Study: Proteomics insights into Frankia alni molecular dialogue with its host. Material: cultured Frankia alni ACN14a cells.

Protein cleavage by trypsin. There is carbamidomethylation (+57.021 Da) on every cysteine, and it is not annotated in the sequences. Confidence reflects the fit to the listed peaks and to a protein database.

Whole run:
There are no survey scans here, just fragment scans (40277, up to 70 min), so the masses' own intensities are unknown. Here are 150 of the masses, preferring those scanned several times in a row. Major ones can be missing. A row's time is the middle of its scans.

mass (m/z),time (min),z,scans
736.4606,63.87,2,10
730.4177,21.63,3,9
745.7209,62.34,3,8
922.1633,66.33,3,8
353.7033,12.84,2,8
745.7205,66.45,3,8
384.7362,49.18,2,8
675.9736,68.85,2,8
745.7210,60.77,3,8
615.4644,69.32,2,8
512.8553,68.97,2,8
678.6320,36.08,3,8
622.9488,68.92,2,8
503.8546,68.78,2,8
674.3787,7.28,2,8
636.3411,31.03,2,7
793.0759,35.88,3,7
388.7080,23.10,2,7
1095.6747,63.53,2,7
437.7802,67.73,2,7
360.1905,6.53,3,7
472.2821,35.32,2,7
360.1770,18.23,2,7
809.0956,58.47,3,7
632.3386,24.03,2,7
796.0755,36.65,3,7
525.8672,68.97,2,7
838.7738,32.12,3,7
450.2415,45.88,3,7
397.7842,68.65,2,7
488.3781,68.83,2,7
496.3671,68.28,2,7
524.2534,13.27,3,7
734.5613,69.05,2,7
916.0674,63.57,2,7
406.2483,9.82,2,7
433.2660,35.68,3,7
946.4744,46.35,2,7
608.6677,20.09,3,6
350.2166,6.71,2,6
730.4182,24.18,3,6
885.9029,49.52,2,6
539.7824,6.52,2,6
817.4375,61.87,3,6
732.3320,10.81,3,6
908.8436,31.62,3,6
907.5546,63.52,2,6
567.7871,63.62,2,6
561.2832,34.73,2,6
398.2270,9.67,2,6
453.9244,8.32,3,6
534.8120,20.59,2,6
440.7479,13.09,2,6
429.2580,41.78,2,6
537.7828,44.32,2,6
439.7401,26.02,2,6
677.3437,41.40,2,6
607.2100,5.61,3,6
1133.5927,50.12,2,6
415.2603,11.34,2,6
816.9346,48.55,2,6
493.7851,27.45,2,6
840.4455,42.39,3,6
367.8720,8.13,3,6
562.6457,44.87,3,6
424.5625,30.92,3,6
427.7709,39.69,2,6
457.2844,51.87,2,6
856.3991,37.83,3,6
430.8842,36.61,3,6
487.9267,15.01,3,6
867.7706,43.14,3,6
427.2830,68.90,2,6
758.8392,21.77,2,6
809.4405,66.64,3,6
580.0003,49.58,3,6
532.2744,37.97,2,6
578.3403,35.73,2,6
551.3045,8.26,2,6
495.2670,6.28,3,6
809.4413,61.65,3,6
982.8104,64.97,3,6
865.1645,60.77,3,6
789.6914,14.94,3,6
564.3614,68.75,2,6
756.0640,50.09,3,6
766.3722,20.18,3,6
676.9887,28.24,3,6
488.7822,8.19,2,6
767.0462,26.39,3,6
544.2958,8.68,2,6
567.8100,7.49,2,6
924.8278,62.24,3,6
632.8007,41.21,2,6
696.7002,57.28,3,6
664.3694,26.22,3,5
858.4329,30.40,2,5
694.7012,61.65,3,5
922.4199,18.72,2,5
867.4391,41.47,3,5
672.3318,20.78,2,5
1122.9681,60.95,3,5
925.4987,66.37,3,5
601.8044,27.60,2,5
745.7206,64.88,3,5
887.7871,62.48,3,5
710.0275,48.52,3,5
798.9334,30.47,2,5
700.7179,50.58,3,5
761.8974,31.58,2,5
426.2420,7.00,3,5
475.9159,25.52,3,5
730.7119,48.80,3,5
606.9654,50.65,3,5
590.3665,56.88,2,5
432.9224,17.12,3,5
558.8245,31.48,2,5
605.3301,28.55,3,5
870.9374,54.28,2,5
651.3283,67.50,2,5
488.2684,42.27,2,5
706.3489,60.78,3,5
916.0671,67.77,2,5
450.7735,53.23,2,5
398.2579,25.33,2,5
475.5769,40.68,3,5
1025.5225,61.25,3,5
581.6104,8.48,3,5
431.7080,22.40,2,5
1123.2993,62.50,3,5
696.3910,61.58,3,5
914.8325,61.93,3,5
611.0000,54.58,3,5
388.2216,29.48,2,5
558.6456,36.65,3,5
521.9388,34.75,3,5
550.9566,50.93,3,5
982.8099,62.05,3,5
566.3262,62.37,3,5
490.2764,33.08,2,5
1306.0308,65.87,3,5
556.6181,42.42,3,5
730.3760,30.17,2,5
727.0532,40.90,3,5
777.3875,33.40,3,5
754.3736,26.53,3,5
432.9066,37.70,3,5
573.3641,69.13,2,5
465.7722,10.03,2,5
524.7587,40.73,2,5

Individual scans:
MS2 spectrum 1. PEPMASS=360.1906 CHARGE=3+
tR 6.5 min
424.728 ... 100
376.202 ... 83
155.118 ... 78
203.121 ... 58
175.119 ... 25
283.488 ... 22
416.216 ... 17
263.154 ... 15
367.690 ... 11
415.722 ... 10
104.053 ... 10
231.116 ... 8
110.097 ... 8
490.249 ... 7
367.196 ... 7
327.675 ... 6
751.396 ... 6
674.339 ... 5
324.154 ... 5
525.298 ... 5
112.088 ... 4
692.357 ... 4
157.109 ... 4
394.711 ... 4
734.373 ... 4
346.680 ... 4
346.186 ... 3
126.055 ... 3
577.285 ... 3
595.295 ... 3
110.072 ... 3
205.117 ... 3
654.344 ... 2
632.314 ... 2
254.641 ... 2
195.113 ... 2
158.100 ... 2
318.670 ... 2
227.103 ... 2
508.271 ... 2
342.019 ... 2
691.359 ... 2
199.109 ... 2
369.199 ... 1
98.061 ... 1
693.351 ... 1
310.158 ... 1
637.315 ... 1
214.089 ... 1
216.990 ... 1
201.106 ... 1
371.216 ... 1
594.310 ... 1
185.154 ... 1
Top hit: VMPPEHGRR (99%)
From: Oxidoreductase (FRAAL2452, Q0RMZ5)
Fragment matches:
424.728 ... 100 <y7++>
376.202 ... 83 <y6++>
155.118 ... 78 <?>
203.121 ... 58 <a2>
175.119 ... 25 <y1>
283.488 ... 22 <y7+++>
416.216 ... 17 <y7-NH3++>
263.154 ... 15 <y4++>
367.690 ... 11 <y6-NH3++>
415.722 ... 10 <y7-H2O++>
104.053 ... 10 <immonium M>
231.116 ... 8 <b2>
110.097 ... 8 <?>
490.249 ... 7 <y8++>
367.196 ... 7 <y6-H2O++>
327.675 ... 6 <y5++>
751.396 ... 6 <y6>
674.339 ... 5 <int(PPEHGR)>
324.154 ... 5 <int(PPE)>
525.298 ... 5 <y4>
112.088 ... 4 <immonium R-NH3>
692.357 ... 4 <?>
157.109 ... 4 <y1-H2O>
394.711 ... 4 <?>
734.373 ... 4 <y6-NH3>
346.680 ... 4 <?>
346.186 ... 3 <?>
126.055 ... 3 <?>
577.285 ... 3 <int(PEHGR)>
595.295 ... 3 <?>
110.072 ... 3 <immonium H>
205.117 ... 3 <?>
654.344 ... 2 <y5>
632.314 ... 2 <?>
254.641 ... 2 <y4-NH3++>
195.113 ... 2 <int(PP)>
158.100 ... 2 <?>
318.670 ... 2 <y5-H2O++>
227.103 ... 2 <int(PE)>
508.271 ... 2 <y4-NH3>
342.019 ... 2 <?>
691.359 ... 2 <?>
199.109 ... 2 <int(PE-CO)>
369.199 ... 1 <?>
98.061 ... 1 <?>
693.351 ... 1 <?>
310.158 ... 1 <b3-H2O>
637.315 ... 1 <y5-NH3>
214.089 ... 1 <?>
216.990 ... 1 <?>
201.106 ... 1 <?>
371.216 ... 1 <y3-NH3>
594.310 ... 1 <?>
185.154 ... 1 <?>

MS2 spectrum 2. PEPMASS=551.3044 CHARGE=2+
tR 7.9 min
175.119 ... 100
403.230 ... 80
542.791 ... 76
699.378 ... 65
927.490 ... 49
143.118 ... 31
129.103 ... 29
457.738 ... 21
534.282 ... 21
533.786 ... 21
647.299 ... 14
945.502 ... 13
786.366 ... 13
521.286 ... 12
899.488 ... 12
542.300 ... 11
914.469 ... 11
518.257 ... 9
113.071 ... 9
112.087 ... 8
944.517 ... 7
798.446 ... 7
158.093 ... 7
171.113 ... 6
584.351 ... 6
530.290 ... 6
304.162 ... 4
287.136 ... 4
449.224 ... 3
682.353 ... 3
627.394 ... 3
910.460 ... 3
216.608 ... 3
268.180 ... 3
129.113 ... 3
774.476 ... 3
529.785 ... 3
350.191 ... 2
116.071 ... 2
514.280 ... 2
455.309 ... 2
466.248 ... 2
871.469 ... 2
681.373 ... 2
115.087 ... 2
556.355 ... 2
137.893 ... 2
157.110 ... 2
Top hit: GIKREDVER (99%)
From: Elongation factor Tu (tuf, Q0RRS3)
Fragment matches:
175.119 ... 100 <y1>
403.230 ... 80 <y3>
542.791 ... 76 <p-NH3++>
699.378 ... 65 <b6>
927.490 ... 49 <b8>
143.118 ... 31 <a2>
129.103 ... 29 <?>
457.738 ... 21 <y7-NH3++>
534.282 ... 21 <?>
533.786 ... 21 <?>
647.299 ... 14 <y5>
945.502 ... 13 <?>
786.366 ... 13 <?>
521.286 ... 12 <?>
899.488 ... 12 <a8>
542.300 ... 11 <p-H2O++>
914.469 ... 11 <y7-NH3>
518.257 ... 9 <y4>
113.071 ... 9 <?>
112.087 ... 8 <immonium R-NH3>
944.517 ... 7 <?>
798.446 ... 7 <b7>
158.093 ... 7 <y1-NH3>
171.113 ... 6 <b2>
584.351 ... 6 <b5>
530.290 ... 6 <?>
304.162 ... 4 <y2>
287.136 ... 4 <y2-NH3>
449.224 ... 3 <?>
682.353 ... 3 <b6-NH3>
627.394 ... 3 <?>
910.460 ... 3 <b8-NH3>
216.608 ... 3 <?>
268.180 ... 3 <?>
129.113 ... 3 <immonium R>
774.476 ... 3 <?>
529.785 ... 3 <?>
350.191 ... 2 <b6++>
116.071 ... 2 <?>
514.280 ... 2 <y8-NH3++>
455.309 ... 2 <b4>
466.248 ... 2 <y7++>
871.469 ... 2 <?>
681.373 ... 2 <b6-H2O>
115.087 ... 2 <?>
556.355 ... 2 <a5>
137.893 ... 2 <?>
157.110 ... 2 <y1-H2O>

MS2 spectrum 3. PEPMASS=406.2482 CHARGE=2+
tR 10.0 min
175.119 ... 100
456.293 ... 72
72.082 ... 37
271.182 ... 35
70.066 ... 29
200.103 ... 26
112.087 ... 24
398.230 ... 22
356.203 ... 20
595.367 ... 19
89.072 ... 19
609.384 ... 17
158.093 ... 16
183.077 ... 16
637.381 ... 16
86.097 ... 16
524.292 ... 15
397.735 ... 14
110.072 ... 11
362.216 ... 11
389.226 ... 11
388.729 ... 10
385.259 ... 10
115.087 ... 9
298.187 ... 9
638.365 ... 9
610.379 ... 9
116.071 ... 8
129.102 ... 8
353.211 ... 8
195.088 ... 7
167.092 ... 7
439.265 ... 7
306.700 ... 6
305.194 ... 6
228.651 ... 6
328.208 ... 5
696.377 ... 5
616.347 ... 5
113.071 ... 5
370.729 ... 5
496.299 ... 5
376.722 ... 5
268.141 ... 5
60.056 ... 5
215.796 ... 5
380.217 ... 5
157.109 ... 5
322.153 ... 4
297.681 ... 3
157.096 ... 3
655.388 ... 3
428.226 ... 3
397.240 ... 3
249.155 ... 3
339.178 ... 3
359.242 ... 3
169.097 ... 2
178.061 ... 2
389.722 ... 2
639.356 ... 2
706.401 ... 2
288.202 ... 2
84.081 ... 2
Top hit: AQRPALR (99%)
From: Molecular chaperone Hsp18 (Small heat shock protein) (Hsp18, Q0RIJ5)
Fragment matches:
175.119 ... 100 <y1>
456.293 ... 72 <y4>
72.082 ... 37 <?>
271.182 ... 35 <?>
70.066 ... 29 <immonium P>
200.103 ... 26 <b2>
112.087 ... 24 <immonium R-NH3>
398.230 ... 22 <?>
356.203 ... 20 <b3>
595.367 ... 19 <y5-NH3>
89.072 ... 19 <?>
609.384 ... 17 <a6>
158.093 ... 16 <y1-NH3>
183.077 ... 16 <b2-NH3>
637.381 ... 16 <b6>
86.097 ... 16 <immonium L/I>
524.292 ... 15 <b5>
397.735 ... 14 <p-NH3++>
110.072 ... 11 <?>
362.216 ... 11 <y6-NH3++>
389.226 ... 11 <?>
388.729 ... 10 <?>
385.259 ... 10 <?>
115.087 ... 9 <?>
298.187 ... 9 <y5-NH3++>
638.365 ... 9 <?>
610.379 ... 9 <?>
116.071 ... 8 <?>
129.102 ... 8 <?>
353.211 ... 8 <?>
195.088 ... 7 <?>
167.092 ... 7 <?>
439.265 ... 7 <y4-NH3>
306.700 ... 6 <y5++>
305.194 ... 6 <?>
228.651 ... 6 <y4++>
328.208 ... 5 <a3>
696.377 ... 5 <?>
616.347 ... 5 <?>
113.071 ... 5 <?>
370.729 ... 5 <y6++>
496.299 ... 5 <a5>
376.722 ... 5 <?>
268.141 ... 5 <?>
60.056 ... 5 <?>
215.796 ... 5 <?>
380.217 ... 5 <?>
157.109 ... 5 <y1-H2O>
322.153 ... 4 <?>
297.681 ... 3 <?>
157.096 ... 3 <?>
655.388 ... 3 <?>
428.226 ... 3 <?>
397.240 ... 3 <p-H2O++>
249.155 ... 3 <?>
339.178 ... 3 <b3-NH3>
359.242 ... 3 <y3>
169.097 ... 2 <int(PA)>
178.061 ... 2 <?>
389.722 ... 2 <?>
639.356 ... 2 <?>
706.401 ... 2 <?>
288.202 ... 2 <y2>
84.081 ... 2 <?>

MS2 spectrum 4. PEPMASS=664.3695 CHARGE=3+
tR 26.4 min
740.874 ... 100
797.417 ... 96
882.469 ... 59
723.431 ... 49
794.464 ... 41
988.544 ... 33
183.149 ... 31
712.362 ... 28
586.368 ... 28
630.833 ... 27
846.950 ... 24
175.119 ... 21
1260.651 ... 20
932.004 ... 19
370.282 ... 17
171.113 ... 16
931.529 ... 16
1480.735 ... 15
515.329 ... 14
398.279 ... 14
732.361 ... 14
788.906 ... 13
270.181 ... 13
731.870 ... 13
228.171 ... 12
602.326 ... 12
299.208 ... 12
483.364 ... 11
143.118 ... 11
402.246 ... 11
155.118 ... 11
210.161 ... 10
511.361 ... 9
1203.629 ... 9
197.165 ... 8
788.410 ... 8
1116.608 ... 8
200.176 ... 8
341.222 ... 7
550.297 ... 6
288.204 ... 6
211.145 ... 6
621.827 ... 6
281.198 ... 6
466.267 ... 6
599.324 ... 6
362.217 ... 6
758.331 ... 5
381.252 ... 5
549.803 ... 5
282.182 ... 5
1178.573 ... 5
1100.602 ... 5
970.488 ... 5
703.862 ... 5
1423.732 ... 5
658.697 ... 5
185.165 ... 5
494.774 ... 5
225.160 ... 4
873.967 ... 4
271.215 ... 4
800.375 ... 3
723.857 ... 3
Top hit: KVAVIGYGSQGHAHALNLR (99%)
From: Ketol-acid reductoisomerase (NADP(+)) (ilvC, Q0RDI8)
Fragment matches:
740.874 ... 100 <y14++>
797.417 ... 96 <y15++>
882.469 ... 59 <y17++>
723.431 ... 49 <y6>
794.464 ... 41 <y7>
988.544 ... 33 <y9>
183.149 ... 31 <?>
712.362 ... 28 <y13++>
586.368 ... 28 <y5>
630.833 ... 27 <y12++>
846.950 ... 24 <y16++>
175.119 ... 21 <y1>
1260.651 ... 20 <y12>
932.004 ... 19 <y18++>
370.282 ... 17 <a4>
171.113 ... 16 <int(VA)>
931.529 ... 16 <y8>
1480.735 ... 15 <y14>
515.329 ... 14 <y4>
398.279 ... 14 <b4>
732.361 ... 14 <y14-NH3++>
788.906 ... 13 <y15-NH3++>
270.181 ... 13 <int(VAV)>
731.870 ... 13 <y14-H2O++>
228.171 ... 12 <b2>
602.326 ... 12 <y11++>
299.208 ... 12 <b3>
483.364 ... 11 <a5>
143.118 ... 11 <int(VA-CO)>
402.246 ... 11 <y3>
155.118 ... 11 <?>
210.161 ... 10 <b2-H2O>
511.361 ... 9 <b5>
1203.629 ... 9 <y11>
197.165 ... 8 <?>
788.410 ... 8 <y15-H2O++>
1116.608 ... 8 <y10>
200.176 ... 8 <a2>
341.222 ... 7 <int(LNL)>
550.297 ... 6 <y10-NH3++>
288.204 ... 6 <y2>
211.145 ... 6 <b2-NH3>
621.827 ... 6 <y12-H2O++>
281.198 ... 6 <b3-H2O>
466.267 ... 6 <y8++>
599.324 ... 6 <b12++>
362.217 ... 6 <y6++>
758.331 ... 5 <?>
381.252 ... 5 <b4-NH3>
549.803 ... 5 <?>
282.182 ... 5 <b3-NH3>
1178.573 ... 5 <?>
1100.602 ... 5 <?>
970.488 ... 5 <?>
703.862 ... 5 <?>
1423.732 ... 5 <y13>
658.697 ... 5 <p-NH3+++>
185.165 ... 5 <?>
494.774 ... 5 <y9++>
225.160 ... 4 <?>
873.967 ... 4 <?>
271.215 ... 4 <a3>
800.375 ... 3 <?>
723.857 ... 3 <?>

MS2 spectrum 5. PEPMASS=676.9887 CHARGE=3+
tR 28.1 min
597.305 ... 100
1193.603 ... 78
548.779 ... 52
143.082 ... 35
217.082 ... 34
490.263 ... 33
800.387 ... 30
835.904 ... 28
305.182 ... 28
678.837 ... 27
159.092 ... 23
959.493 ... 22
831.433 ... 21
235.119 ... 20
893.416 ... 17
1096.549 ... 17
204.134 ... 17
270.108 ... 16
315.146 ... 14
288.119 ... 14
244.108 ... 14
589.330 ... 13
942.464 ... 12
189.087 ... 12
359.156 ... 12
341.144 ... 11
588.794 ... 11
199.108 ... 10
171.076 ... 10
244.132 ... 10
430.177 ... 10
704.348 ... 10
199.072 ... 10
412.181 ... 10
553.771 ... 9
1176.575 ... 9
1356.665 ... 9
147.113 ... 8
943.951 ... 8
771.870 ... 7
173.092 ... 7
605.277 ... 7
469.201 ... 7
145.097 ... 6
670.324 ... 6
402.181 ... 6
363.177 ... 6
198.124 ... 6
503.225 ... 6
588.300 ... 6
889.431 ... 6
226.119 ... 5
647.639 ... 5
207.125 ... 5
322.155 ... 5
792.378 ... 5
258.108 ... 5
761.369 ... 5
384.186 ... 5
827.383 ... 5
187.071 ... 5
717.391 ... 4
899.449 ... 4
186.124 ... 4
Top hit: AATDAGWYPHQNQVGQTGK (99%)
From: Electron transfer flavoprotein alpha-subunit (Alpha-ETF) (Electron transfer flavoprotein large subunit) (ETFLS) (FRAAL5877, Q0RDG7)
Fragment matches:
597.305 ... 100 <y11++>
1193.603 ... 78 <y11>
548.779 ... 52 <y10++>
143.082 ... 35 <b2>
217.082 ... 34 <int(TD)>
490.263 ... 33 <y5>
800.387 ... 30 <y14++>
835.904 ... 28 <y15++>
305.182 ... 28 <y3>
678.837 ... 27 <y12++>
159.092 ... 23 <immonium W>
959.493 ... 22 <y9>
831.433 ... 21 <y8>
235.119 ... 20 <int(PH)>
893.416 ... 17 <y16++>
1096.549 ... 17 <y10>
204.134 ... 17 <y2>
270.108 ... 16 <int(ATD-H2O)>
315.146 ... 14 <int(AGW)>
288.119 ... 14 <int(ATD)>
244.108 ... 14 <int(GW)>
589.330 ... 13 <y6>
942.464 ... 12 <y9-NH3>
189.087 ... 12 <int(TD-CO)>
359.156 ... 12 <b4>
341.144 ... 11 <b4-H2O>
588.794 ... 11 <y11-NH3++>
199.108 ... 10 <?>
171.076 ... 10 <?>
244.132 ... 10 <b3>
430.177 ... 10 <?>
704.348 ... 10 <int(PHQNQV)>
199.072 ... 10 <int(TD-H2O)>
412.181 ... 10 <b5-H2O>
553.771 ... 9 <?>
1176.575 ... 9 <y11-NH3>
1356.665 ... 9 <y12>
147.113 ... 8 <y1>
943.951 ... 8 <y17++>
771.870 ... 7 <y13++>
173.092 ... 7 <int(AT)>
605.277 ... 7 <int(PHQNQ)>
469.201 ... 7 <b6-H2O>
145.097 ... 6 <int(AT-CO)>
670.324 ... 6 <y12-NH3++>
402.181 ... 6 <?>
363.177 ... 6 <int(PHQ)>
198.124 ... 6 <?>
503.225 ... 6 <?>
588.300 ... 6 <y11-H2O++>
889.431 ... 6 <?>
226.119 ... 5 <b3-H2O>
647.639 ... 5 <?>
207.125 ... 5 <int(PH-CO)>
322.155 ... 5 <?>
792.378 ... 5 <?>
258.108 ... 5 <?>
761.369 ... 5 <?>
384.186 ... 5 <?>
827.383 ... 5 <?>
187.071 ... 5 <int(DA)>
717.391 ... 4 <y7>
899.449 ... 4 <?>
186.124 ... 4 <y2-H2O>

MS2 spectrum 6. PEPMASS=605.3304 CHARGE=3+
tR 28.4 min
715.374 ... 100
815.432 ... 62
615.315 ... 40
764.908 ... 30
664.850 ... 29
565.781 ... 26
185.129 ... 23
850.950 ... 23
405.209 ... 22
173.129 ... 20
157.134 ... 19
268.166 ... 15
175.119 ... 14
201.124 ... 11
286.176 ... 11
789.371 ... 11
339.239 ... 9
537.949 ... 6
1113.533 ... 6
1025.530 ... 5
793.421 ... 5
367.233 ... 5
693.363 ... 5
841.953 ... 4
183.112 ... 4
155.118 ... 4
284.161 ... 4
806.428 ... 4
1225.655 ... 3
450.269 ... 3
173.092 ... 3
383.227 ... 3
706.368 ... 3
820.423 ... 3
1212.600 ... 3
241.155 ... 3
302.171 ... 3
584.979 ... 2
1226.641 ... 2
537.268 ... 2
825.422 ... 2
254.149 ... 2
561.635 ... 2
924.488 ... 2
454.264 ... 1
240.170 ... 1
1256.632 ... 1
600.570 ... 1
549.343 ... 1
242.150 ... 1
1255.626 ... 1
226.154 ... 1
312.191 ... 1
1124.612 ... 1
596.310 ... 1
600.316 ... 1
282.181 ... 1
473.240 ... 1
Top hit: LATVTVVGQRPATDTER (99%)
From: Nitroreductase domain-containing protein (FRAAL1586, Q0RQD4)
Fragment matches:
715.374 ... 100 <y13++>
815.432 ... 62 <y15++>
615.315 ... 40 <y11++>
764.908 ... 30 <y14++>
664.850 ... 29 <y12++>
565.781 ... 26 <y10++>
185.129 ... 23 <b2>
850.950 ... 23 <y16++>
405.209 ... 22 <y3>
173.129 ... 20 <int(TV-CO)>
157.134 ... 19 <a2>
268.166 ... 15 <b3-H2O>
175.119 ... 14 <y1>
201.124 ... 11 <int(TV)>
286.176 ... 11 <b3>
789.371 ... 11 <y7>
339.239 ... 9 <?>
537.949 ... 6 <?>
1113.533 ... 6 <y10-NH3>
1025.530 ... 5 <?>
793.421 ... 5 <?>
367.233 ... 5 <b4-H2O>
693.363 ... 5 <?>
841.953 ... 4 <y16-H2O++>
183.112 ... 4 <int(TV-H2O)>
155.118 ... 4 <?>
284.161 ... 4 <int(TVT-H2O)>
806.428 ... 4 <y15-H2O++>
1225.655 ... 3 <?>
450.269 ... 3 <?>
173.092 ... 3 <int(AT)>
383.227 ... 3 <?>
706.368 ... 3 <y13-H2O++>
820.423 ... 3 <?>
1212.600 ... 3 <y11-NH3>
241.155 ... 3 <?>
302.171 ... 3 <int(TVT)>
584.979 ... 2 <?>
1226.641 ... 2 <?>
537.268 ... 2 <y9++>
825.422 ... 2 <?>
254.149 ... 2 <?>
561.635 ... 2 <?>
924.488 ... 2 <?>
454.264 ... 1 <?>
240.170 ... 1 <?>
1256.632 ... 1 <?>
600.570 ... 1 <?>
549.343 ... 1 <?>
242.150 ... 1 <?>
1255.626 ... 1 <?>
226.154 ... 1 <?>
312.191 ... 1 <?>
1124.612 ... 1 <?>
596.310 ... 1 <?>
600.316 ... 1 <?>
282.181 ... 1 <?>
473.240 ... 1 <y8++>

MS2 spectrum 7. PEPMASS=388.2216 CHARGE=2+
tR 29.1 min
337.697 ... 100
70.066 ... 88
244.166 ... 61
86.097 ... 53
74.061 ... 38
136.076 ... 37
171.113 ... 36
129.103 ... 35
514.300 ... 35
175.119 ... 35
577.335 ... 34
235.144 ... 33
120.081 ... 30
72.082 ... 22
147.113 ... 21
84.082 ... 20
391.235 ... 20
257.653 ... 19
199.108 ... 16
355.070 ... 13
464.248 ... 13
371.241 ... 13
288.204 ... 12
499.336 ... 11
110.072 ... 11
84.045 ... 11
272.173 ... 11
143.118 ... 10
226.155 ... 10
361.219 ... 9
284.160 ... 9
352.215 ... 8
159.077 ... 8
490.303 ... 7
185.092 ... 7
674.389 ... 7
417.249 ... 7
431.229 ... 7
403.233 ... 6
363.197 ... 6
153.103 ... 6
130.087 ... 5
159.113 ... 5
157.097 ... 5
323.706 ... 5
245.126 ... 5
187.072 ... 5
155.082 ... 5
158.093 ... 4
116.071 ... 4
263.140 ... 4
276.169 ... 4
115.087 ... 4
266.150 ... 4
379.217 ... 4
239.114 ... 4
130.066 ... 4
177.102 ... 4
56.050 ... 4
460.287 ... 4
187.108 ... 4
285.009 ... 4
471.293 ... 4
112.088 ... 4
Top hit: TPSVFPK (99%)
From: Zn-containing alcohol dehydrogenase (FRAAL4829, Q0RGB8)
Fragment matches:
337.697 ... 100 <y6++>
70.066 ... 88 <immonium P>
244.166 ... 61 <y2>
86.097 ... 53 <?>
74.061 ... 38 <a1>
136.076 ... 37 <?>
171.113 ... 36 <a2>
129.103 ... 35 <y1-H2O>
514.300 ... 35 <?>
175.119 ... 35 <?>
577.335 ... 34 <y5>
235.144 ... 33 <?>
120.081 ... 30 <immonium F>
72.082 ... 22 <immonium V>
147.113 ... 21 <y1>
84.082 ... 20 <immonium K-NH3>
391.235 ... 20 <y3>
257.653 ... 19 <?>
199.108 ... 16 <b2>
355.070 ... 13 <?>
464.248 ... 13 <?>
371.241 ... 13 <?>
288.204 ... 12 <?>
499.336 ... 11 <?>
110.072 ... 11 <?>
84.045 ... 11 <?>
272.173 ... 11 <?>
143.118 ... 10 <?>
226.155 ... 10 <y2-H2O>
361.219 ... 9 <?>
284.160 ... 9 <int(PSV)>
352.215 ... 8 <?>
159.077 ... 8 <?>
490.303 ... 7 <y4>
185.092 ... 7 <int(PS)>
674.389 ... 7 <y6>
417.249 ... 7 <?>
431.229 ... 7 <int(PSVF)>
403.233 ... 6 <?>
363.197 ... 6 <?>
153.103 ... 6 <?>
130.087 ... 5 <y1-NH3>
159.113 ... 5 <int(SV-CO)>
157.097 ... 5 <int(PS-CO)>
323.706 ... 5 <?>
245.126 ... 5 <?>
187.072 ... 5 <?>
155.082 ... 5 <?>
158.093 ... 4 <?>
116.071 ... 4 <?>
263.140 ... 4 <?>
276.169 ... 4 <?>
115.087 ... 4 <?>
266.150 ... 4 <int(PSV-H2O)>
379.217 ... 4 <p-H2O++>
239.114 ... 4 <?>
130.066 ... 4 <?>
177.102 ... 4 <?>
56.050 ... 4 <?>
460.287 ... 4 <?>
187.108 ... 4 <int(SV)>
285.009 ... 4 <?>
471.293 ... 4 <?>
112.088 ... 4 <?>

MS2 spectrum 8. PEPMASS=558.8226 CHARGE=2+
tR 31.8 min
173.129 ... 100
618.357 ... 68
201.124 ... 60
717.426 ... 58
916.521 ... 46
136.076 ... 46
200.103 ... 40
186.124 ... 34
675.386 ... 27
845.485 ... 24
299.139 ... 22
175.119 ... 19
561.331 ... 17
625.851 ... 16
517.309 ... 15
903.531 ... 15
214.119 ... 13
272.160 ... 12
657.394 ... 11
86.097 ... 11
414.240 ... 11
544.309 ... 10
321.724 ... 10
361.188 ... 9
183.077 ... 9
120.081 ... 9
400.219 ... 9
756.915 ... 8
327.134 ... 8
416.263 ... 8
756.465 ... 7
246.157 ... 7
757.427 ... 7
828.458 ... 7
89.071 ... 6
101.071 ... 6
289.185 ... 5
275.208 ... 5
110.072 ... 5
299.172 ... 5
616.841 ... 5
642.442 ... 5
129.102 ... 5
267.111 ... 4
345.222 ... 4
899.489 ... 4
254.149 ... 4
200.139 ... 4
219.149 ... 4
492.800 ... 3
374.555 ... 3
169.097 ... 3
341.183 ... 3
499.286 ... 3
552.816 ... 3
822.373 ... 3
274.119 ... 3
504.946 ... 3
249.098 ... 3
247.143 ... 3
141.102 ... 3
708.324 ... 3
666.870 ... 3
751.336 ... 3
Top hit: SIAQVTTAVAR (99%)
From: Circadian input-output histidine kinase CikA (FRAAL6455, Q0RBV2)
Fragment matches:
173.129 ... 100 <a2>
618.357 ... 68 <y6>
201.124 ... 60 <b2>
717.426 ... 58 <y7>
916.521 ... 46 <y9>
136.076 ... 46 <?>
200.103 ... 40 <int(AQ)>
186.124 ... 34 <?>
675.386 ... 27 <?>
845.485 ... 24 <y8>
299.139 ... 22 <?>
175.119 ... 19 <y1>
561.331 ... 17 <?>
625.851 ... 16 <?>
517.309 ... 15 <y5>
903.531 ... 15 <?>
214.119 ... 13 <?>
272.160 ... 12 <b3>
657.394 ... 11 <?>
86.097 ... 11 <immonium L/I>
414.240 ... 11 <y8-H2O++>
544.309 ... 10 <?>
321.724 ... 10 <?>
361.188 ... 9 <?>
183.077 ... 9 <?>
120.081 ... 9 <?>
400.219 ... 9 <b4>
756.915 ... 8 <?>
327.134 ... 8 <?>
416.263 ... 8 <y4>
756.465 ... 7 <?>
246.157 ... 7 <y2>
757.427 ... 7 <?>
828.458 ... 7 <y8-NH3>
89.071 ... 6 <?>
101.071 ... 6 <immonium Q>
289.185 ... 5 <?>
275.208 ... 5 <?>
110.072 ... 5 <?>
299.172 ... 5 <int(AQV)>
616.841 ... 5 <?>
642.442 ... 5 <?>
129.102 ... 5 <?>
267.111 ... 4 <?>
345.222 ... 4 <y3>
899.489 ... 4 <y9-NH3>
254.149 ... 4 <b3-H2O>
200.139 ... 4 <?>
219.149 ... 4 <?>
492.800 ... 3 <?>
374.555 ... 3 <?>
169.097 ... 3 <?>
341.183 ... 3 <?>
499.286 ... 3 <b5>
552.816 ... 3 <?>
822.373 ... 3 <?>
274.119 ... 3 <?>
504.946 ... 3 <?>
249.098 ... 3 <?>
247.143 ... 3 <?>
141.102 ... 3 <?>
708.324 ... 3 <?>
666.870 ... 3 <?>
751.336 ... 3 <?>
Likely interfering peptide: NVFVIGPDKK, 2+, precursor 558.82. Ions: 214.119 b2 | 275.208 y2 | 361.188 b3 | 544.309 y5 | 657.394 y6 | 756.465 y7 | 903.531 y8

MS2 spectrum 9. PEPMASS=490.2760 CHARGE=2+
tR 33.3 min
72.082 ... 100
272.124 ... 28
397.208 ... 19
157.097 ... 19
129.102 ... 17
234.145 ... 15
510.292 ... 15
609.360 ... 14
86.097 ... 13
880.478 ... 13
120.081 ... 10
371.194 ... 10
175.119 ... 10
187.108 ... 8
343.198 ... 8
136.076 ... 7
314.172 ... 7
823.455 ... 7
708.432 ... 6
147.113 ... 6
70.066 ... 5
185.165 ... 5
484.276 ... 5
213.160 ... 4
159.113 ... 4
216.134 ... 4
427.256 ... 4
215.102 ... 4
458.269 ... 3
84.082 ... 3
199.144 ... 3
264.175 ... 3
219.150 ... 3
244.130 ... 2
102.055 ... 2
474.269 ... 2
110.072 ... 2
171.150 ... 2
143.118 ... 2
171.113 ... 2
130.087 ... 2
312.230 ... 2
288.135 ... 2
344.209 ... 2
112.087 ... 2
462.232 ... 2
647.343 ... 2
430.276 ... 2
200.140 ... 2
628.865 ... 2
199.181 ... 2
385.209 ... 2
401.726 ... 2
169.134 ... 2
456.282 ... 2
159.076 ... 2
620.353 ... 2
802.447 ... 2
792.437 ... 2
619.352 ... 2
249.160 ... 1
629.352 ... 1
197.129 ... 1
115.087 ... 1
Top hit: VGDVVLYSK (99%)
From: Co-chaperonin GroES (groS, Q0RRM0)
Fragment matches:
72.082 ... 100 <immonium V>
272.124 ... 28 <b3>
397.208 ... 19 <y3>
157.097 ... 19 <b2>
129.102 ... 17 <a2>
234.145 ... 15 <y2>
510.292 ... 15 <y4>
609.360 ... 14 <y5>
86.097 ... 13 <immonium L/I>
880.478 ... 13 <y8>
120.081 ... 10 <?>
371.194 ... 10 <b4>
175.119 ... 10 <?>
187.108 ... 8 <int(DV-CO)>
343.198 ... 8 <a4>
136.076 ... 7 <immonium Y>
314.172 ... 7 <int(DVV)>
823.455 ... 7 <y7>
708.432 ... 6 <y6>
147.113 ... 6 <y1>
70.066 ... 5 <?>
185.165 ... 5 <int(VL-CO)>
484.276 ... 5 <?>
213.160 ... 4 <int(VL)>
159.113 ... 4 <?>
216.134 ... 4 <y2-H2O>
427.256 ... 4 <int(DVVL)>
215.102 ... 4 <int(DV)>
458.269 ... 3 <?>
84.082 ... 3 <immonium K-NH3>
199.144 ... 3 <int(VV)>
264.175 ... 3 <?>
219.150 ... 3 <?>
244.130 ... 2 <a3>
102.055 ... 2 <?>
474.269 ... 2 <?>
110.072 ... 2 <?>
171.150 ... 2 <int(VV-CO)>
143.118 ... 2 <?>
171.113 ... 2 <?>
130.087 ... 2 <y1-NH3>
312.230 ... 2 <int(VVL)>
288.135 ... 2 <?>
344.209 ... 2 <?>
112.087 ... 2 <?>
462.232 ... 2 <?>
647.343 ... 2 <?>
430.276 ... 2 <?>
200.140 ... 2 <?>
628.865 ... 2 <?>
199.181 ... 2 <?>
385.209 ... 2 <?>
401.726 ... 2 <?>
169.134 ... 2 <?>
456.282 ... 2 <?>
159.076 ... 2 <?>
620.353 ... 2 <?>
802.447 ... 2 <?>
792.437 ... 2 <?>
619.352 ... 2 <?>
249.160 ... 1 <?>
629.352 ... 1 <?>
197.129 ... 1 <?>
115.087 ... 1 <?>

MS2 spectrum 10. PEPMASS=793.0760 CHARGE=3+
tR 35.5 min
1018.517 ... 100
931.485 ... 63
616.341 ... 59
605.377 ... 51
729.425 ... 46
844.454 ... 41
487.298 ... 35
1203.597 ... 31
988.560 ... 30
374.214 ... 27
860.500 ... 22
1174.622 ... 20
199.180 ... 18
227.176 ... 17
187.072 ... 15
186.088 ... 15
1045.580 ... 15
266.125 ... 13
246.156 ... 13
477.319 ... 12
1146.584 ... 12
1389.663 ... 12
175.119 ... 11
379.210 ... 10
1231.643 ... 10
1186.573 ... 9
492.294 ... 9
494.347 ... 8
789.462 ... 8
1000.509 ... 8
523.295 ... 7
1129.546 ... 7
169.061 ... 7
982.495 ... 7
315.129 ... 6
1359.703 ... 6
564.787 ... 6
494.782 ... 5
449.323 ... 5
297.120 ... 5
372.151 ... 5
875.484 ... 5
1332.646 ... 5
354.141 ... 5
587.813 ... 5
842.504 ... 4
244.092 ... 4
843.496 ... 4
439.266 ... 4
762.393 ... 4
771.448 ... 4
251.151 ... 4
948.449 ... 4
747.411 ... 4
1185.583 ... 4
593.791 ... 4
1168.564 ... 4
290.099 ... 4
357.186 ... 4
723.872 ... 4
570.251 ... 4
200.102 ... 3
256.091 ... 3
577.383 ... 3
Top hit: ILIHQPSAQGEGQSSDIEIQAR (65%); or ILIHQPSAQGEGQSSDLEIQAR (35%)
The I/L forms fit the peaks equally well.
From: ATP-dependent Clp protease proteolytic subunit (clpP, Q0RPH2)
Fragment matches (top candidate):
1018.517 ... 100 <y9>
931.485 ... 63 <y8>
616.341 ... 59 <y5>
605.377 ... 51 <b5>
729.425 ... 46 <y6>
844.454 ... 41 <y7>
487.298 ... 35 <y4>
1203.597 ... 31 <y11>
988.560 ... 30 <b9>
374.214 ... 27 <y3>
860.500 ... 22 <b8>
1174.622 ... 20 <b11>
199.180 ... 18 <a2>
227.176 ... 17 <b2>
187.072 ... 15 <int(GE)>
186.088 ... 15 <int(QG)>
1045.580 ... 15 <b10>
266.125 ... 13 <int(HQ)>
246.156 ... 13 <y2>
477.319 ... 12 <b4>
1146.584 ... 12 <y10>
1389.663 ... 12 <y13>
175.119 ... 11 <y1>
379.210 ... 10 <int(IHQ)>
1231.643 ... 10 <b12>
1186.573 ... 9 <y11-NH3>
492.294 ... 9 <int(LIHQ)>
494.347 ... 8 <?>
789.462 ... 8 <b7>
1000.509 ... 8 <y9-H2O>
523.295 ... 7 <b10++>
1129.546 ... 7 <y10-NH3>
169.061 ... 7 <int(GE-H2O)>
982.495 ... 7 <?>
315.129 ... 6 <int(QGE)>
1359.703 ... 6 <b13>
564.787 ... 6 <y10-H2O++>
494.782 ... 5 <b9++>
449.323 ... 5 <a4>
297.120 ... 5 <int(QGE-H2O)>
372.151 ... 5 <int(QGEG)>
875.484 ... 5 <?>
1332.646 ... 5 <y12>
354.141 ... 5 <?>
587.813 ... 5 <b11++>
842.504 ... 4 <?>
244.092 ... 4 <int(GEG)>
843.496 ... 4 <?>
439.266 ... 4 <?>
762.393 ... 4 <?>
771.448 ... 4 <b7-H2O>
251.151 ... 4 <int(IH)>
948.449 ... 4 <?>
747.411 ... 4 <?>
1185.583 ... 4 <y11-H2O>
593.791 ... 4 <y11-NH3++>
1168.564 ... 4 <?>
290.099 ... 4 <int(SSD)>
357.186 ... 4 <y3-NH3>
723.872 ... 4 <b14++>
570.251 ... 4 <int(PSAQGE)>
200.102 ... 3 <int(AQ)>
256.091 ... 3 <?>
577.383 ... 3 <a5>

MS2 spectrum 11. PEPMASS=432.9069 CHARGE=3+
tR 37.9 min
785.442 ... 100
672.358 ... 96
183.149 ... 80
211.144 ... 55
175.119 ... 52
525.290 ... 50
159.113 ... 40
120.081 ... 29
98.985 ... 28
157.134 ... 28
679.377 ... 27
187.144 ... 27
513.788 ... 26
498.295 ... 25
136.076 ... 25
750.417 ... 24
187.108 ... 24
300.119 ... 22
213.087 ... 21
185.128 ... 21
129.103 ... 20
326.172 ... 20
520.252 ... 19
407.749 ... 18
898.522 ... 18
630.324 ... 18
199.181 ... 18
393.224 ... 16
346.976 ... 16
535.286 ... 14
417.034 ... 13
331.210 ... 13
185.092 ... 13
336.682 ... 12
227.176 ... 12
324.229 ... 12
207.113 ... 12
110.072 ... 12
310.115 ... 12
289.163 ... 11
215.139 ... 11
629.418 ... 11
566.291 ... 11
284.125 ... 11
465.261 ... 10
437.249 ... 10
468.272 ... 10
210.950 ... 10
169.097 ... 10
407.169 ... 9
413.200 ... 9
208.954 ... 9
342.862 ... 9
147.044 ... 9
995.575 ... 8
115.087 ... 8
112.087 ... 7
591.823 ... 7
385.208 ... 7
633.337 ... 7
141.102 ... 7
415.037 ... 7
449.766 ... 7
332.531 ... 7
Top hit: VSDPIIFGHGVR (99%)
From: Isocitrate dehydrogenase [NADP] (icd, Q0RKL6)
Fragment matches:
785.442 ... 100 <y7>
672.358 ... 96 <y6>
183.149 ... 80 <int(PI-CO)>
211.144 ... 55 <int(PI)>
175.119 ... 52 <y1>
525.290 ... 50 <y5>
159.113 ... 40 <a2>
120.081 ... 29 <immonium F>
98.985 ... 28 <?>
157.134 ... 28 <?>
679.377 ... 27 <?>
187.144 ... 27 <?>
513.788 ... 26 <?>
498.295 ... 25 <y9++>
136.076 ... 25 <?>
750.417 ... 24 <?>
187.108 ... 24 <b2>
300.119 ... 22 <int(SDP)>
213.087 ... 21 <int(DP)>
185.128 ... 21 <?>
129.103 ... 20 <?>
326.172 ... 20 <int(DPI)>
520.252 ... 19 <?>
407.749 ... 18 <?>
898.522 ... 18 <y8>
630.324 ... 18 <?>
199.181 ... 18 <int(II-CO)>
393.224 ... 16 <y7++>
346.976 ... 16 <?>
535.286 ... 14 <?>
417.034 ... 13 <?>
331.210 ... 13 <y3>
185.092 ... 13 <int(DP-CO)>
336.682 ... 12 <y6++>
227.176 ... 12 <int(II)>
324.229 ... 12 <int(PII)>
207.113 ... 12 <?>
110.072 ... 12 <immonium H>
310.115 ... 12 <?>
289.163 ... 11 <?>
215.139 ... 11 <?>
629.418 ... 11 <?>
566.291 ... 11 <?>
284.125 ... 11 <b3-H2O>
465.261 ... 10 <?>
437.249 ... 10 <?>
468.272 ... 10 <y4>
210.950 ... 10 <?>
169.097 ... 10 <b2-H2O>
407.169 ... 9 <?>
413.200 ... 9 <int(SDPI)>
208.954 ... 9 <?>
342.862 ... 9 <?>
147.044 ... 9 <?>
995.575 ... 8 <y9>
115.087 ... 8 <?>
112.087 ... 7 <immonium R-NH3>
591.823 ... 7 <?>
385.208 ... 7 <?>
633.337 ... 7 <?>
141.102 ... 7 <?>
415.037 ... 7 <?>
449.766 ... 7 <y8++>
332.531 ... 7 <y9+++>

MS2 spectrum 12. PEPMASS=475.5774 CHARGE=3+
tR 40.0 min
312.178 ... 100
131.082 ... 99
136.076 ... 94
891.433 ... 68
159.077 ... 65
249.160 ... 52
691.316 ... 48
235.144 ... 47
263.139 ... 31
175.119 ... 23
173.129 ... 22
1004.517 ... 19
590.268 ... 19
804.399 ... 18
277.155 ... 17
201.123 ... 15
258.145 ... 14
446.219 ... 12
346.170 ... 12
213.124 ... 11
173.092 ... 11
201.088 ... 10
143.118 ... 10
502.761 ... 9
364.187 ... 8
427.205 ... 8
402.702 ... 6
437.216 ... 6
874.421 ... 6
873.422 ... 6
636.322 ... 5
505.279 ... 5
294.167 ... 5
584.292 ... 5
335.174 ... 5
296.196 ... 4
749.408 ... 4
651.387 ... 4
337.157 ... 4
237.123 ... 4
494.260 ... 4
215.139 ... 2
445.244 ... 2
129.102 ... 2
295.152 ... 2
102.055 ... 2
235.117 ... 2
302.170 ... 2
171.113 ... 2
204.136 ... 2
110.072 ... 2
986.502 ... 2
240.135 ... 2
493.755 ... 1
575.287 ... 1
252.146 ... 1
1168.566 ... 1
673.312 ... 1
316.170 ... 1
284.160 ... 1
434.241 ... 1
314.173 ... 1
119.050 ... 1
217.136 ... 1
Top hit: SAVYLSLTYDHR (99%)
From: Dihydrolipoamide acetyltransferase component of pyruvate dehydrogenase complex (sucB, Q0RFF3)
Fragment matches:
312.178 ... 100 <y2>
131.082 ... 99 <a2>
136.076 ... 94 <immonium Y>
891.433 ... 68 <y7>
159.077 ... 65 <b2>
249.160 ... 52 <int(YL-CO)>
691.316 ... 48 <y5>
235.144 ... 47 <int(VY-CO)>
263.139 ... 31 <int(VY)>
175.119 ... 23 <y1>
173.129 ... 22 <int(LS-CO)>
1004.517 ... 19 <y8>
590.268 ... 19 <y4>
804.399 ... 18 <y6>
277.155 ... 17 <int(YL)>
201.123 ... 15 <int(LS)>
258.145 ... 14 <b3>
446.219 ... 12 <y7++>
346.170 ... 12 <?>
213.124 ... 11 <?>
173.092 ... 11 <?>
201.088 ... 10 <?>
143.118 ... 10 <int(AV-CO)>
502.761 ... 9 <y8++>
364.187 ... 8 <int(YLS)>
427.205 ... 8 <y3>
402.702 ... 6 <y6++>
437.216 ... 6 <y7-H2O++>
874.421 ... 6 <y7-H2O isotope>
873.422 ... 6 <y7-H2O>
636.322 ... 5 <?>
505.279 ... 5 <?>
294.167 ... 5 <y2-H2O>
584.292 ... 5 <y9++>
335.174 ... 5 <?>
296.196 ... 4 <?>
749.408 ... 4 <?>
651.387 ... 4 <?>
337.157 ... 4 <y5-H2O++>
237.123 ... 4 <?>
494.260 ... 4 <?>
215.139 ... 2 <int(LT)>
445.244 ... 2 <?>
129.102 ... 2 <?>
295.152 ... 2 <y2-NH3>
102.055 ... 2 <?>
235.117 ... 2 <?>
302.170 ... 2 <int(SLT)>
171.113 ... 2 <int(AV)>
204.136 ... 2 <?>
110.072 ... 2 <immonium H>
986.502 ... 2 <y8-H2O>
240.135 ... 2 <b3-H2O>
493.755 ... 1 <y8-H2O++>
575.287 ... 1 <y9-H2O++>
252.146 ... 1 <?>
1168.566 ... 1 <?>
673.312 ... 1 <y5-H2O>
316.170 ... 1 <?>
284.160 ... 1 <int(SLT-H2O)>
434.241 ... 1 <?>
314.173 ... 1 <?>
119.050 ... 1 <?>
217.136 ... 1 <?>

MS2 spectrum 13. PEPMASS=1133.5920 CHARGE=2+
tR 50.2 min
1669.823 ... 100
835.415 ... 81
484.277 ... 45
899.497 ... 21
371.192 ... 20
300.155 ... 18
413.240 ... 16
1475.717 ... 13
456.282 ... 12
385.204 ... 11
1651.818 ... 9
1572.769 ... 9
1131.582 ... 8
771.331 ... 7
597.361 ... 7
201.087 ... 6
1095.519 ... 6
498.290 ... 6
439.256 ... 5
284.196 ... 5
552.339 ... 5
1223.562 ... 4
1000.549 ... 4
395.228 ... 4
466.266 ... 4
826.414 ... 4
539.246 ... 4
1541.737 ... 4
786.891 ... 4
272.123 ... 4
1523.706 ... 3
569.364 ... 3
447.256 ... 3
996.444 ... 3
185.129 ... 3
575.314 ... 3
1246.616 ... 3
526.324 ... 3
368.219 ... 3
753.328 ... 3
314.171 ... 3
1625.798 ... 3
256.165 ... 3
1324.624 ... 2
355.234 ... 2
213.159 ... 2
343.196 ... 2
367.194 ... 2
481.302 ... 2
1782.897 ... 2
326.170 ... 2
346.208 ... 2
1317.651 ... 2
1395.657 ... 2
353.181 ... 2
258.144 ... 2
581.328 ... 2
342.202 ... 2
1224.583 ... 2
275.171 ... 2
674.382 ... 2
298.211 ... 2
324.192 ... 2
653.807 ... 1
Top hit: AEVIAIPPGTADMTPQVQTAQK (99%)
From: Branched-chain amino acid ABC transporter, amino acid-binding protein (FRAAL3527, Q0RJZ0)
Fragment matches:
1669.823 ... 100 <y16>
835.415 ... 81 <y16++>
484.277 ... 45 <b5>
899.497 ... 21 <y8>
371.192 ... 20 <?>
300.155 ... 18 <b3>
413.240 ... 16 <b4>
1475.717 ... 13 <y14>
456.282 ... 12 <a5>
385.204 ... 11 <?>
1651.818 ... 9 <y16-H2O>
1572.769 ... 9 <y15>
1131.582 ... 8 <y10>
771.331 ... 7 <?>
597.361 ... 7 <b6>
201.087 ... 6 <b2>
1095.519 ... 6 <?>
498.290 ... 6 <?>
439.256 ... 5 <?>
284.196 ... 5 <int(VIA)>
552.339 ... 5 <?>
1223.562 ... 4 <?>
1000.549 ... 4 <y9>
395.228 ... 4 <b4-H2O>
466.266 ... 4 <b5-H2O>
826.414 ... 4 <y16-H2O++>
539.246 ... 4 <int(PPGTAD)>
1541.737 ... 4 <?>
786.891 ... 4 <y15++>
272.123 ... 4 <?>
1523.706 ... 3 <?>
569.364 ... 3 <a6>
447.256 ... 3 <y4>
996.444 ... 3 <?>
185.129 ... 3 <int(IA)>
575.314 ... 3 <y5>
1246.616 ... 3 <y11>
526.324 ... 3 <?>
368.219 ... 3 <?>
753.328 ... 3 <?>
314.171 ... 3 <?>
1625.798 ... 3 <?>
256.165 ... 3 <?>
1324.624 ... 2 <?>
355.234 ... 2 <?>
213.159 ... 2 <int(VI)>
343.196 ... 2 <?>
367.194 ... 2 <?>
481.302 ... 2 <?>
1782.897 ... 2 <y17>
326.170 ... 2 <?>
346.208 ... 2 <y3>
1317.651 ... 2 <y12>
1395.657 ... 2 <?>
353.181 ... 2 <int(PPGT)>
258.144 ... 2 <y2-NH3>
581.328 ... 2 <?>
342.202 ... 2 <int(EVI)>
1224.583 ... 2 <?>
275.171 ... 2 <y2>
674.382 ... 2 <y6>
298.211 ... 2 <int(IAI)>
324.192 ... 2 <int(EVI-H2O)>
653.807 ... 1 <?>

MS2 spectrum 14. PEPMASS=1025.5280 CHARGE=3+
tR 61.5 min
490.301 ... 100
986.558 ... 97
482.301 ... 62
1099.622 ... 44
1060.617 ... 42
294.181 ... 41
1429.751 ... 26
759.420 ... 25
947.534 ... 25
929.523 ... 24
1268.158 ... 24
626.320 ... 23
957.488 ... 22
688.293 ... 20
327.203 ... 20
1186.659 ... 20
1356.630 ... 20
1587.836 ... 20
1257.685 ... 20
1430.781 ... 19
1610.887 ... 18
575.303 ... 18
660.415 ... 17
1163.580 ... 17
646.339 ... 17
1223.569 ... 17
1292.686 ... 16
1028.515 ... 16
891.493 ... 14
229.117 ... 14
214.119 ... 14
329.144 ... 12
Top hit: EVETKEQIASTASISAGDSAIGGLIAEALDK (90%)
From: Chaperonin GroEL 4 (groEL4, Q0RB64) (or a close relative)
Fragment matches:
490.301 ... 100 <?>
986.558 ... 97 <y10>
482.301 ... 62 <?>
1099.622 ... 44 <y11>
1060.617 ... 42 <?>
294.181 ... 41 <?>
1429.751 ... 26 <y15>
759.420 ... 25 <y7>
947.534 ... 25 <?>
929.523 ... 24 <y9>
1268.158 ... 24 <?>
626.320 ... 23 <?>
957.488 ... 22 <b8>
688.293 ... 20 <?>
327.203 ... 20 <?>
1186.659 ... 20 <?>
1356.630 ... 20 <?>
1587.836 ... 20 <y17>
1257.685 ... 20 <y13>
1430.781 ... 19 <?>
1610.887 ... 18 <?>
575.303 ... 18 <y5>
660.415 ... 17 <?>
1163.580 ... 17 <?>
646.339 ... 17 <y6>
1223.569 ... 17 <?>
1292.686 ... 16 <?>
1028.515 ... 16 <b9>
891.493 ... 14 <?>
229.117 ... 14 <b2>
214.119 ... 14 <?>
329.144 ... 12 <?>
Likely interfering peptide: AGDMDVVAEVGDEEIAEVLAIWTGIPVFK, 3+, precursor 1025.19. Ions: 294.181 y2 | 490.301 y4 | 688.293 b7 | 947.534 y8 | 1060.617 y9

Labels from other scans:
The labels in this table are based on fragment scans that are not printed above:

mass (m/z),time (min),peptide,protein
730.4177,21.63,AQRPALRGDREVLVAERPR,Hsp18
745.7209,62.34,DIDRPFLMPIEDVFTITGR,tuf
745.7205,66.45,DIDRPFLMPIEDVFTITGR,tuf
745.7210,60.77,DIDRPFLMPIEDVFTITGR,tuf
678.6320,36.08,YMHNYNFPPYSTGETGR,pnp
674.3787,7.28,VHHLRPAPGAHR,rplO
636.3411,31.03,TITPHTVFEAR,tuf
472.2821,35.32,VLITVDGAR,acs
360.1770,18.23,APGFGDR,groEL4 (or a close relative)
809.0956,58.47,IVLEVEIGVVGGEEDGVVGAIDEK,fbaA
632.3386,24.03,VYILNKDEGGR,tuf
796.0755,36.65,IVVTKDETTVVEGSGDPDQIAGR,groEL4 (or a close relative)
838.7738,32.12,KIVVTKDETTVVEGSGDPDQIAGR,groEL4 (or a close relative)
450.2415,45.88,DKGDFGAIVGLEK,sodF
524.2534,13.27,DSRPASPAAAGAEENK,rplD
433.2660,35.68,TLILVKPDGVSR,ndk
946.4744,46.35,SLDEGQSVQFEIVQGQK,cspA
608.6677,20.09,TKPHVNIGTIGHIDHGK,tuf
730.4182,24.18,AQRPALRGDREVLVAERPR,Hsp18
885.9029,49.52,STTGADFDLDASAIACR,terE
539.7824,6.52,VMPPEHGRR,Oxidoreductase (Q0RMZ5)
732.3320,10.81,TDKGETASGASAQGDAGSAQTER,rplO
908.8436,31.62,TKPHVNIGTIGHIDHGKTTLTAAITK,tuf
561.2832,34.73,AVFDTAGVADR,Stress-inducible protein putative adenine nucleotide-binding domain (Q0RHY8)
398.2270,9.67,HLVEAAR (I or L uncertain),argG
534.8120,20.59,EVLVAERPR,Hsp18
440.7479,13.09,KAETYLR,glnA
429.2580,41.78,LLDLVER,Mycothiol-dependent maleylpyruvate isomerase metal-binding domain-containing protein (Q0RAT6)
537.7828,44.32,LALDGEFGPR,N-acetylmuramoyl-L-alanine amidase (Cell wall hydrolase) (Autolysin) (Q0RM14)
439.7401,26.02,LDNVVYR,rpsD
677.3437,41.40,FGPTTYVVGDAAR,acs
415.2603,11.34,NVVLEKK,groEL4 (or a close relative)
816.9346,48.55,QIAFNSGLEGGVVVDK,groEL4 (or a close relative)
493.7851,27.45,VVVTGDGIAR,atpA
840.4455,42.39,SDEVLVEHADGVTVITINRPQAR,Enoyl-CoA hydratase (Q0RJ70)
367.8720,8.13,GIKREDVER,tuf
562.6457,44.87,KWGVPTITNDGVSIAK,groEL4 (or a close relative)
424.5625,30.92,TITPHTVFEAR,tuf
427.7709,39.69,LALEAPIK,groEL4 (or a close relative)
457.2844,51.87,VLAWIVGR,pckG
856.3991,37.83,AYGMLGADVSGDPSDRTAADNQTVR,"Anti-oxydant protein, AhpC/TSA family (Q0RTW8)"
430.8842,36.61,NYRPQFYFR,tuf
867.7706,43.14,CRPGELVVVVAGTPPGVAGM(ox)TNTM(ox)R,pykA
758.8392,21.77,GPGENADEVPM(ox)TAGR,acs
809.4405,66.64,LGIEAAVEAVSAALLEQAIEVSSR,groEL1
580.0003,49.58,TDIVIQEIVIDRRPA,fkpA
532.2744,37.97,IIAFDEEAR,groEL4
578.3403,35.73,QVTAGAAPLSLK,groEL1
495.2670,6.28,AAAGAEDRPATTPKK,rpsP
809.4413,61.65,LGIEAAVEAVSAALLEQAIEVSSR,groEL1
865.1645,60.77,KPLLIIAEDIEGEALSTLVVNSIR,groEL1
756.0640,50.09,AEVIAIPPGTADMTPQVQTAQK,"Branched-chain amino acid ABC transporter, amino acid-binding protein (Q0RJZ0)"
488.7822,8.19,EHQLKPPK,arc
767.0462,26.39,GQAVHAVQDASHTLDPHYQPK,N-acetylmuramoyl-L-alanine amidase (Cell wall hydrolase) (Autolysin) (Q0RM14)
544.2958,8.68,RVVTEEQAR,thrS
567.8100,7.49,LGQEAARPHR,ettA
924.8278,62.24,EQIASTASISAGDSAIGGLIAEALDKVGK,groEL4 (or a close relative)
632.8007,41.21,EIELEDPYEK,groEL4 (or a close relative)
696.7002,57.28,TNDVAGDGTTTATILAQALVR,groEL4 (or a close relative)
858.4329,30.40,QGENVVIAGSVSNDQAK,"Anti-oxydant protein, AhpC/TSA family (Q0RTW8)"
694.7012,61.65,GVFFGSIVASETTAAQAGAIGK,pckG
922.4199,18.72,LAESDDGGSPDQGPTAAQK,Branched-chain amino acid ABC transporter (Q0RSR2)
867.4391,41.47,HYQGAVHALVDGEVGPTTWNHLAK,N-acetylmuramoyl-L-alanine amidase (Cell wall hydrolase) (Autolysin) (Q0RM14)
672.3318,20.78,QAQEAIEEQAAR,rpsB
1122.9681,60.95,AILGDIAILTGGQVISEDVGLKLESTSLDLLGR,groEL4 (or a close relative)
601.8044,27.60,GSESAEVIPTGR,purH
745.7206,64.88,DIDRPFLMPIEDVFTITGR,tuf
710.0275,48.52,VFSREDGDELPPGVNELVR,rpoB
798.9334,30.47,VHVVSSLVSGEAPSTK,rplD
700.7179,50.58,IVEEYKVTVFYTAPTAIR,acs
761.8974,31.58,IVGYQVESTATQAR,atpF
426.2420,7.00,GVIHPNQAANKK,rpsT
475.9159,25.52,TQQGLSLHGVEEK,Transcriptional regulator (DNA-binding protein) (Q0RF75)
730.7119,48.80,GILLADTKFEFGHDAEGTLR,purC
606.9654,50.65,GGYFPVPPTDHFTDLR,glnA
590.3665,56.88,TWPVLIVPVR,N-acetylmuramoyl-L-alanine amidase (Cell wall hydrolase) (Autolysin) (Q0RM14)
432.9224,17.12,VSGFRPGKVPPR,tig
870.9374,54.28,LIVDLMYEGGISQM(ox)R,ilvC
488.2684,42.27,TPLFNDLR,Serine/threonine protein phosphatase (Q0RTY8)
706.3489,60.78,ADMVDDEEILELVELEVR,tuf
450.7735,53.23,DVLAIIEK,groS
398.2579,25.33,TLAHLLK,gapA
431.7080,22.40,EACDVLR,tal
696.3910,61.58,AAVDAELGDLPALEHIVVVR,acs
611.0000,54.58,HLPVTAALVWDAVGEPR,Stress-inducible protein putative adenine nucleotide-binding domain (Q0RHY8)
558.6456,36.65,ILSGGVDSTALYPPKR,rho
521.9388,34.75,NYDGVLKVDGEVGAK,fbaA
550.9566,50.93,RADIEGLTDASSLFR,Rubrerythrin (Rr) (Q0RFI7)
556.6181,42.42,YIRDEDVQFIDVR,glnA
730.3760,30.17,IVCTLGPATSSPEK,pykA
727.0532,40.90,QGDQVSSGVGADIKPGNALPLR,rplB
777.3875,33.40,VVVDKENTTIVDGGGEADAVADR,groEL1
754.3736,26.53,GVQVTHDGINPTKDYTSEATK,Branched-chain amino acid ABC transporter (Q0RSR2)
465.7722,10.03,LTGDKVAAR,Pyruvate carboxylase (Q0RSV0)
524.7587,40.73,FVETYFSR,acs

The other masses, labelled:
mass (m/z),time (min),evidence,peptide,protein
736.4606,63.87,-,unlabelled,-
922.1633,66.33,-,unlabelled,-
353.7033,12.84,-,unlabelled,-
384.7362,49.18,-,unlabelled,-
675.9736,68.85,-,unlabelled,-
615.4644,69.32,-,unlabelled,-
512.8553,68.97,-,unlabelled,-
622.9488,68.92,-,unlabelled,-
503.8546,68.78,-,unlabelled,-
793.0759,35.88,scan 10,ILIHQPSAQGEGQSSDIEIQAR (I or L uncertain),clpP
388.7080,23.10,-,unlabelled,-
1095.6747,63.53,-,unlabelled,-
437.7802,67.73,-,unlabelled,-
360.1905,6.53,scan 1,VMPPEHGRR,Oxidoreductase (Q0RMZ5)
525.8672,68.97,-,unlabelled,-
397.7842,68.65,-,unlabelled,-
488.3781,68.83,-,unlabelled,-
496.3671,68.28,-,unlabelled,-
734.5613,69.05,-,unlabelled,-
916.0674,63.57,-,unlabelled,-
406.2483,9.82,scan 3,AQRPALR,Hsp18
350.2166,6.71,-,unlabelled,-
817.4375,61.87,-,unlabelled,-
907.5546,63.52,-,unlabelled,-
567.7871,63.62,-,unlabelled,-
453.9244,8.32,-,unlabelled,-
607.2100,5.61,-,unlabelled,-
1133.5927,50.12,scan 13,AEVIAIPPGTADMTPQVQTAQK,"Branched-chain amino acid ABC transporter, amino acid-binding protein (Q0RJZ0)"
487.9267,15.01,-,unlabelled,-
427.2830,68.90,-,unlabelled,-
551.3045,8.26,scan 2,GIKREDVER,tuf
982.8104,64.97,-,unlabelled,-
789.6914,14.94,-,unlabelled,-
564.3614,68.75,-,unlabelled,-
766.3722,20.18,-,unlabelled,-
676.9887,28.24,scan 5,AATDAGWYPHQNQVGQTGK,Electron transfer flavoprotein alpha-subunit (Alpha-ETF) (Electron transfer flavoprotein large subunit) (ETFLS) (Q0RDG7)
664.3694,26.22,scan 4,KVAVIGYGSQGHAHALNLR,ilvC
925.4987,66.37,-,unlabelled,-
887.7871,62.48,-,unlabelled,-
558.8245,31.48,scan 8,SIAQVTTAVAR,Circadian input-output histidine kinase CikA (Q0RBV2)
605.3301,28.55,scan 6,LATVTVVGQRPATDTER,Nitroreductase domain-containing protein (Q0RQD4)
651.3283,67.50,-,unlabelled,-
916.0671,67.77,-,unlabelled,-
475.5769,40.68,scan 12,SAVYLSLTYDHR,sucB
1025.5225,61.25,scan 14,EVETKEQIASTASISAGDSAIGGLIAEALDK,groEL4 (or a close relative)
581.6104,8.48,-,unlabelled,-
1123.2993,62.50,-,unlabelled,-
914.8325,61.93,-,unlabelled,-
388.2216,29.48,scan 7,TPSVFPK,Zn-containing alcohol dehydrogenase (Q0RGB8)
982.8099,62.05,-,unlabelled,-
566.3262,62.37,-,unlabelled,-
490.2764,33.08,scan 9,VGDVVLYSK,groS
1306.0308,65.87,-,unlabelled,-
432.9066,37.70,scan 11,VSDPIIFGHGVR,icd
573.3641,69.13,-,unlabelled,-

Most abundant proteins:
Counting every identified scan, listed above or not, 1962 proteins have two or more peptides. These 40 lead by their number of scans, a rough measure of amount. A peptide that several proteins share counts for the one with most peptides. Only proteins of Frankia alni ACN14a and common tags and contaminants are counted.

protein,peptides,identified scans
"Chaperonin GroEL 4 (groEL4, Q0RB64)",97,566
"Elongation factor Tu (tuf, Q0RRS3)",41,320
"Molecular chaperone Hsp18 (Small heat shock protein) (Hsp18, Q0RIJ5)",23,195
"Acetate--CoA ligase (acs, Q0RDF8)",45,181
"Chaperonin GroEL 1 (groEL1, Q0RRL9)",37,173
"DNA-directed RNA polymerase subunit beta' (rpoC, Q0RRS9)",100,170
"Chaperone protein DnaK (dnaK, Q0RBC4)",51,164
"Isocitrate dehydrogenase [NADP] (icd, Q0RKL6)",55,163
"Phosphoenolpyruvate carboxykinase [GTP] (pckG, Q0RCJ7)",51,156
"Polyribonucleotide nucleotidyltransferase (pnp, Q0RDT1)",57,149
"Dihydrolipoamide acetyltransferase component of pyruvate dehydrogenase complex (sucB, Q0RFF3)",35,147
"DNA-directed RNA polymerase subunit beta (rpoB, Q0RRT0)",63,144
"ATP synthase subunit alpha (atpA, Q0RDB2)",51,140
"Ketol-acid reductoisomerase (NADP(+)) (ilvC, Q0RDI8)",29,136
"ATP synthase subunit beta (atpD, Q0RDB4)",29,131
"ATP-dependent protease, Hsp 100, part of multi-chaperone system with DnaK, DnaJ, and GrpE (clpB, Q0RB85)",65,130
"Glutamine synthetase (glnA, Q0RFE4)",38,130
"Aconitate hydratase A (acnA, Q0RP21)",44,127
"succinate dehydrogenase (sdhA, Q0RE27)",46,120
"Stress-inducible protein putative adenine nucleotide-binding domain (FRAAL4243, Q0RHY8)",30,119
"Small ribosomal subunit protein uS2 (rpsB, Q0RDQ4)",33,114
"Catalase (katA, Q0RKZ4)",34,113
"Elongation factor G (fusA, Q0RRS4)",45,111
"Glyceraldehyde-3-phosphate dehydrogenase A (gapA, Q0RH05)",28,111
"Anti-oxydant protein, AhpC/TSA family (FRAAL0302, Q0RTW8)",26,111
"DNA gyrase subunit A (gyrA, Q0RUP1)",52,105
"Aminopeptidase N (FRAAL1858, Q0RPM3)",46,100
"Branched-chain amino acid ABC transporter (FRAAL0725, Q0RSR2)",29,100
"Small ribosomal subunit protein bS1 (rpsA, Q0RPU6)",40,99
"Phosphoribosylaminoimidazole-succinocarboxamide synthase (purC, Q0RB96)",31,92
"S-adenosylmethionine synthase (metK, Q0RF87)",25,90
"Electron transfer flavoprotein alpha-subunit (Alpha-ETF) (Electron transfer flavoprotein large subunit) (ETFLS) (FRAAL5877, Q0RDG7)",14,86
"Succinate--CoA ligase [ADP-forming] subunit beta (sucC, Q0RRK0)",24,85
"Malate dehydrogenase (mdh, Q0RE66)",28,84
"Keratin, type II cytoskeletal 1 (KRT1, P04264, Homo sapiens), a common contaminant",44,83
"biotin carboxylase (accC, Q0RRE8)",33,82
"Nitroreductase domain-containing protein (FRAAL1586, Q0RQD4)",26,82
"DNA-directed RNA polymerase subunit alpha (rpoA, Q0RRP3)",31,81
"Elongation factor Ts (tsf, Q0RDQ5)",26,81
"Pyruvate dehydrogenase E1 component (aceE, Q0RFQ0)",40,78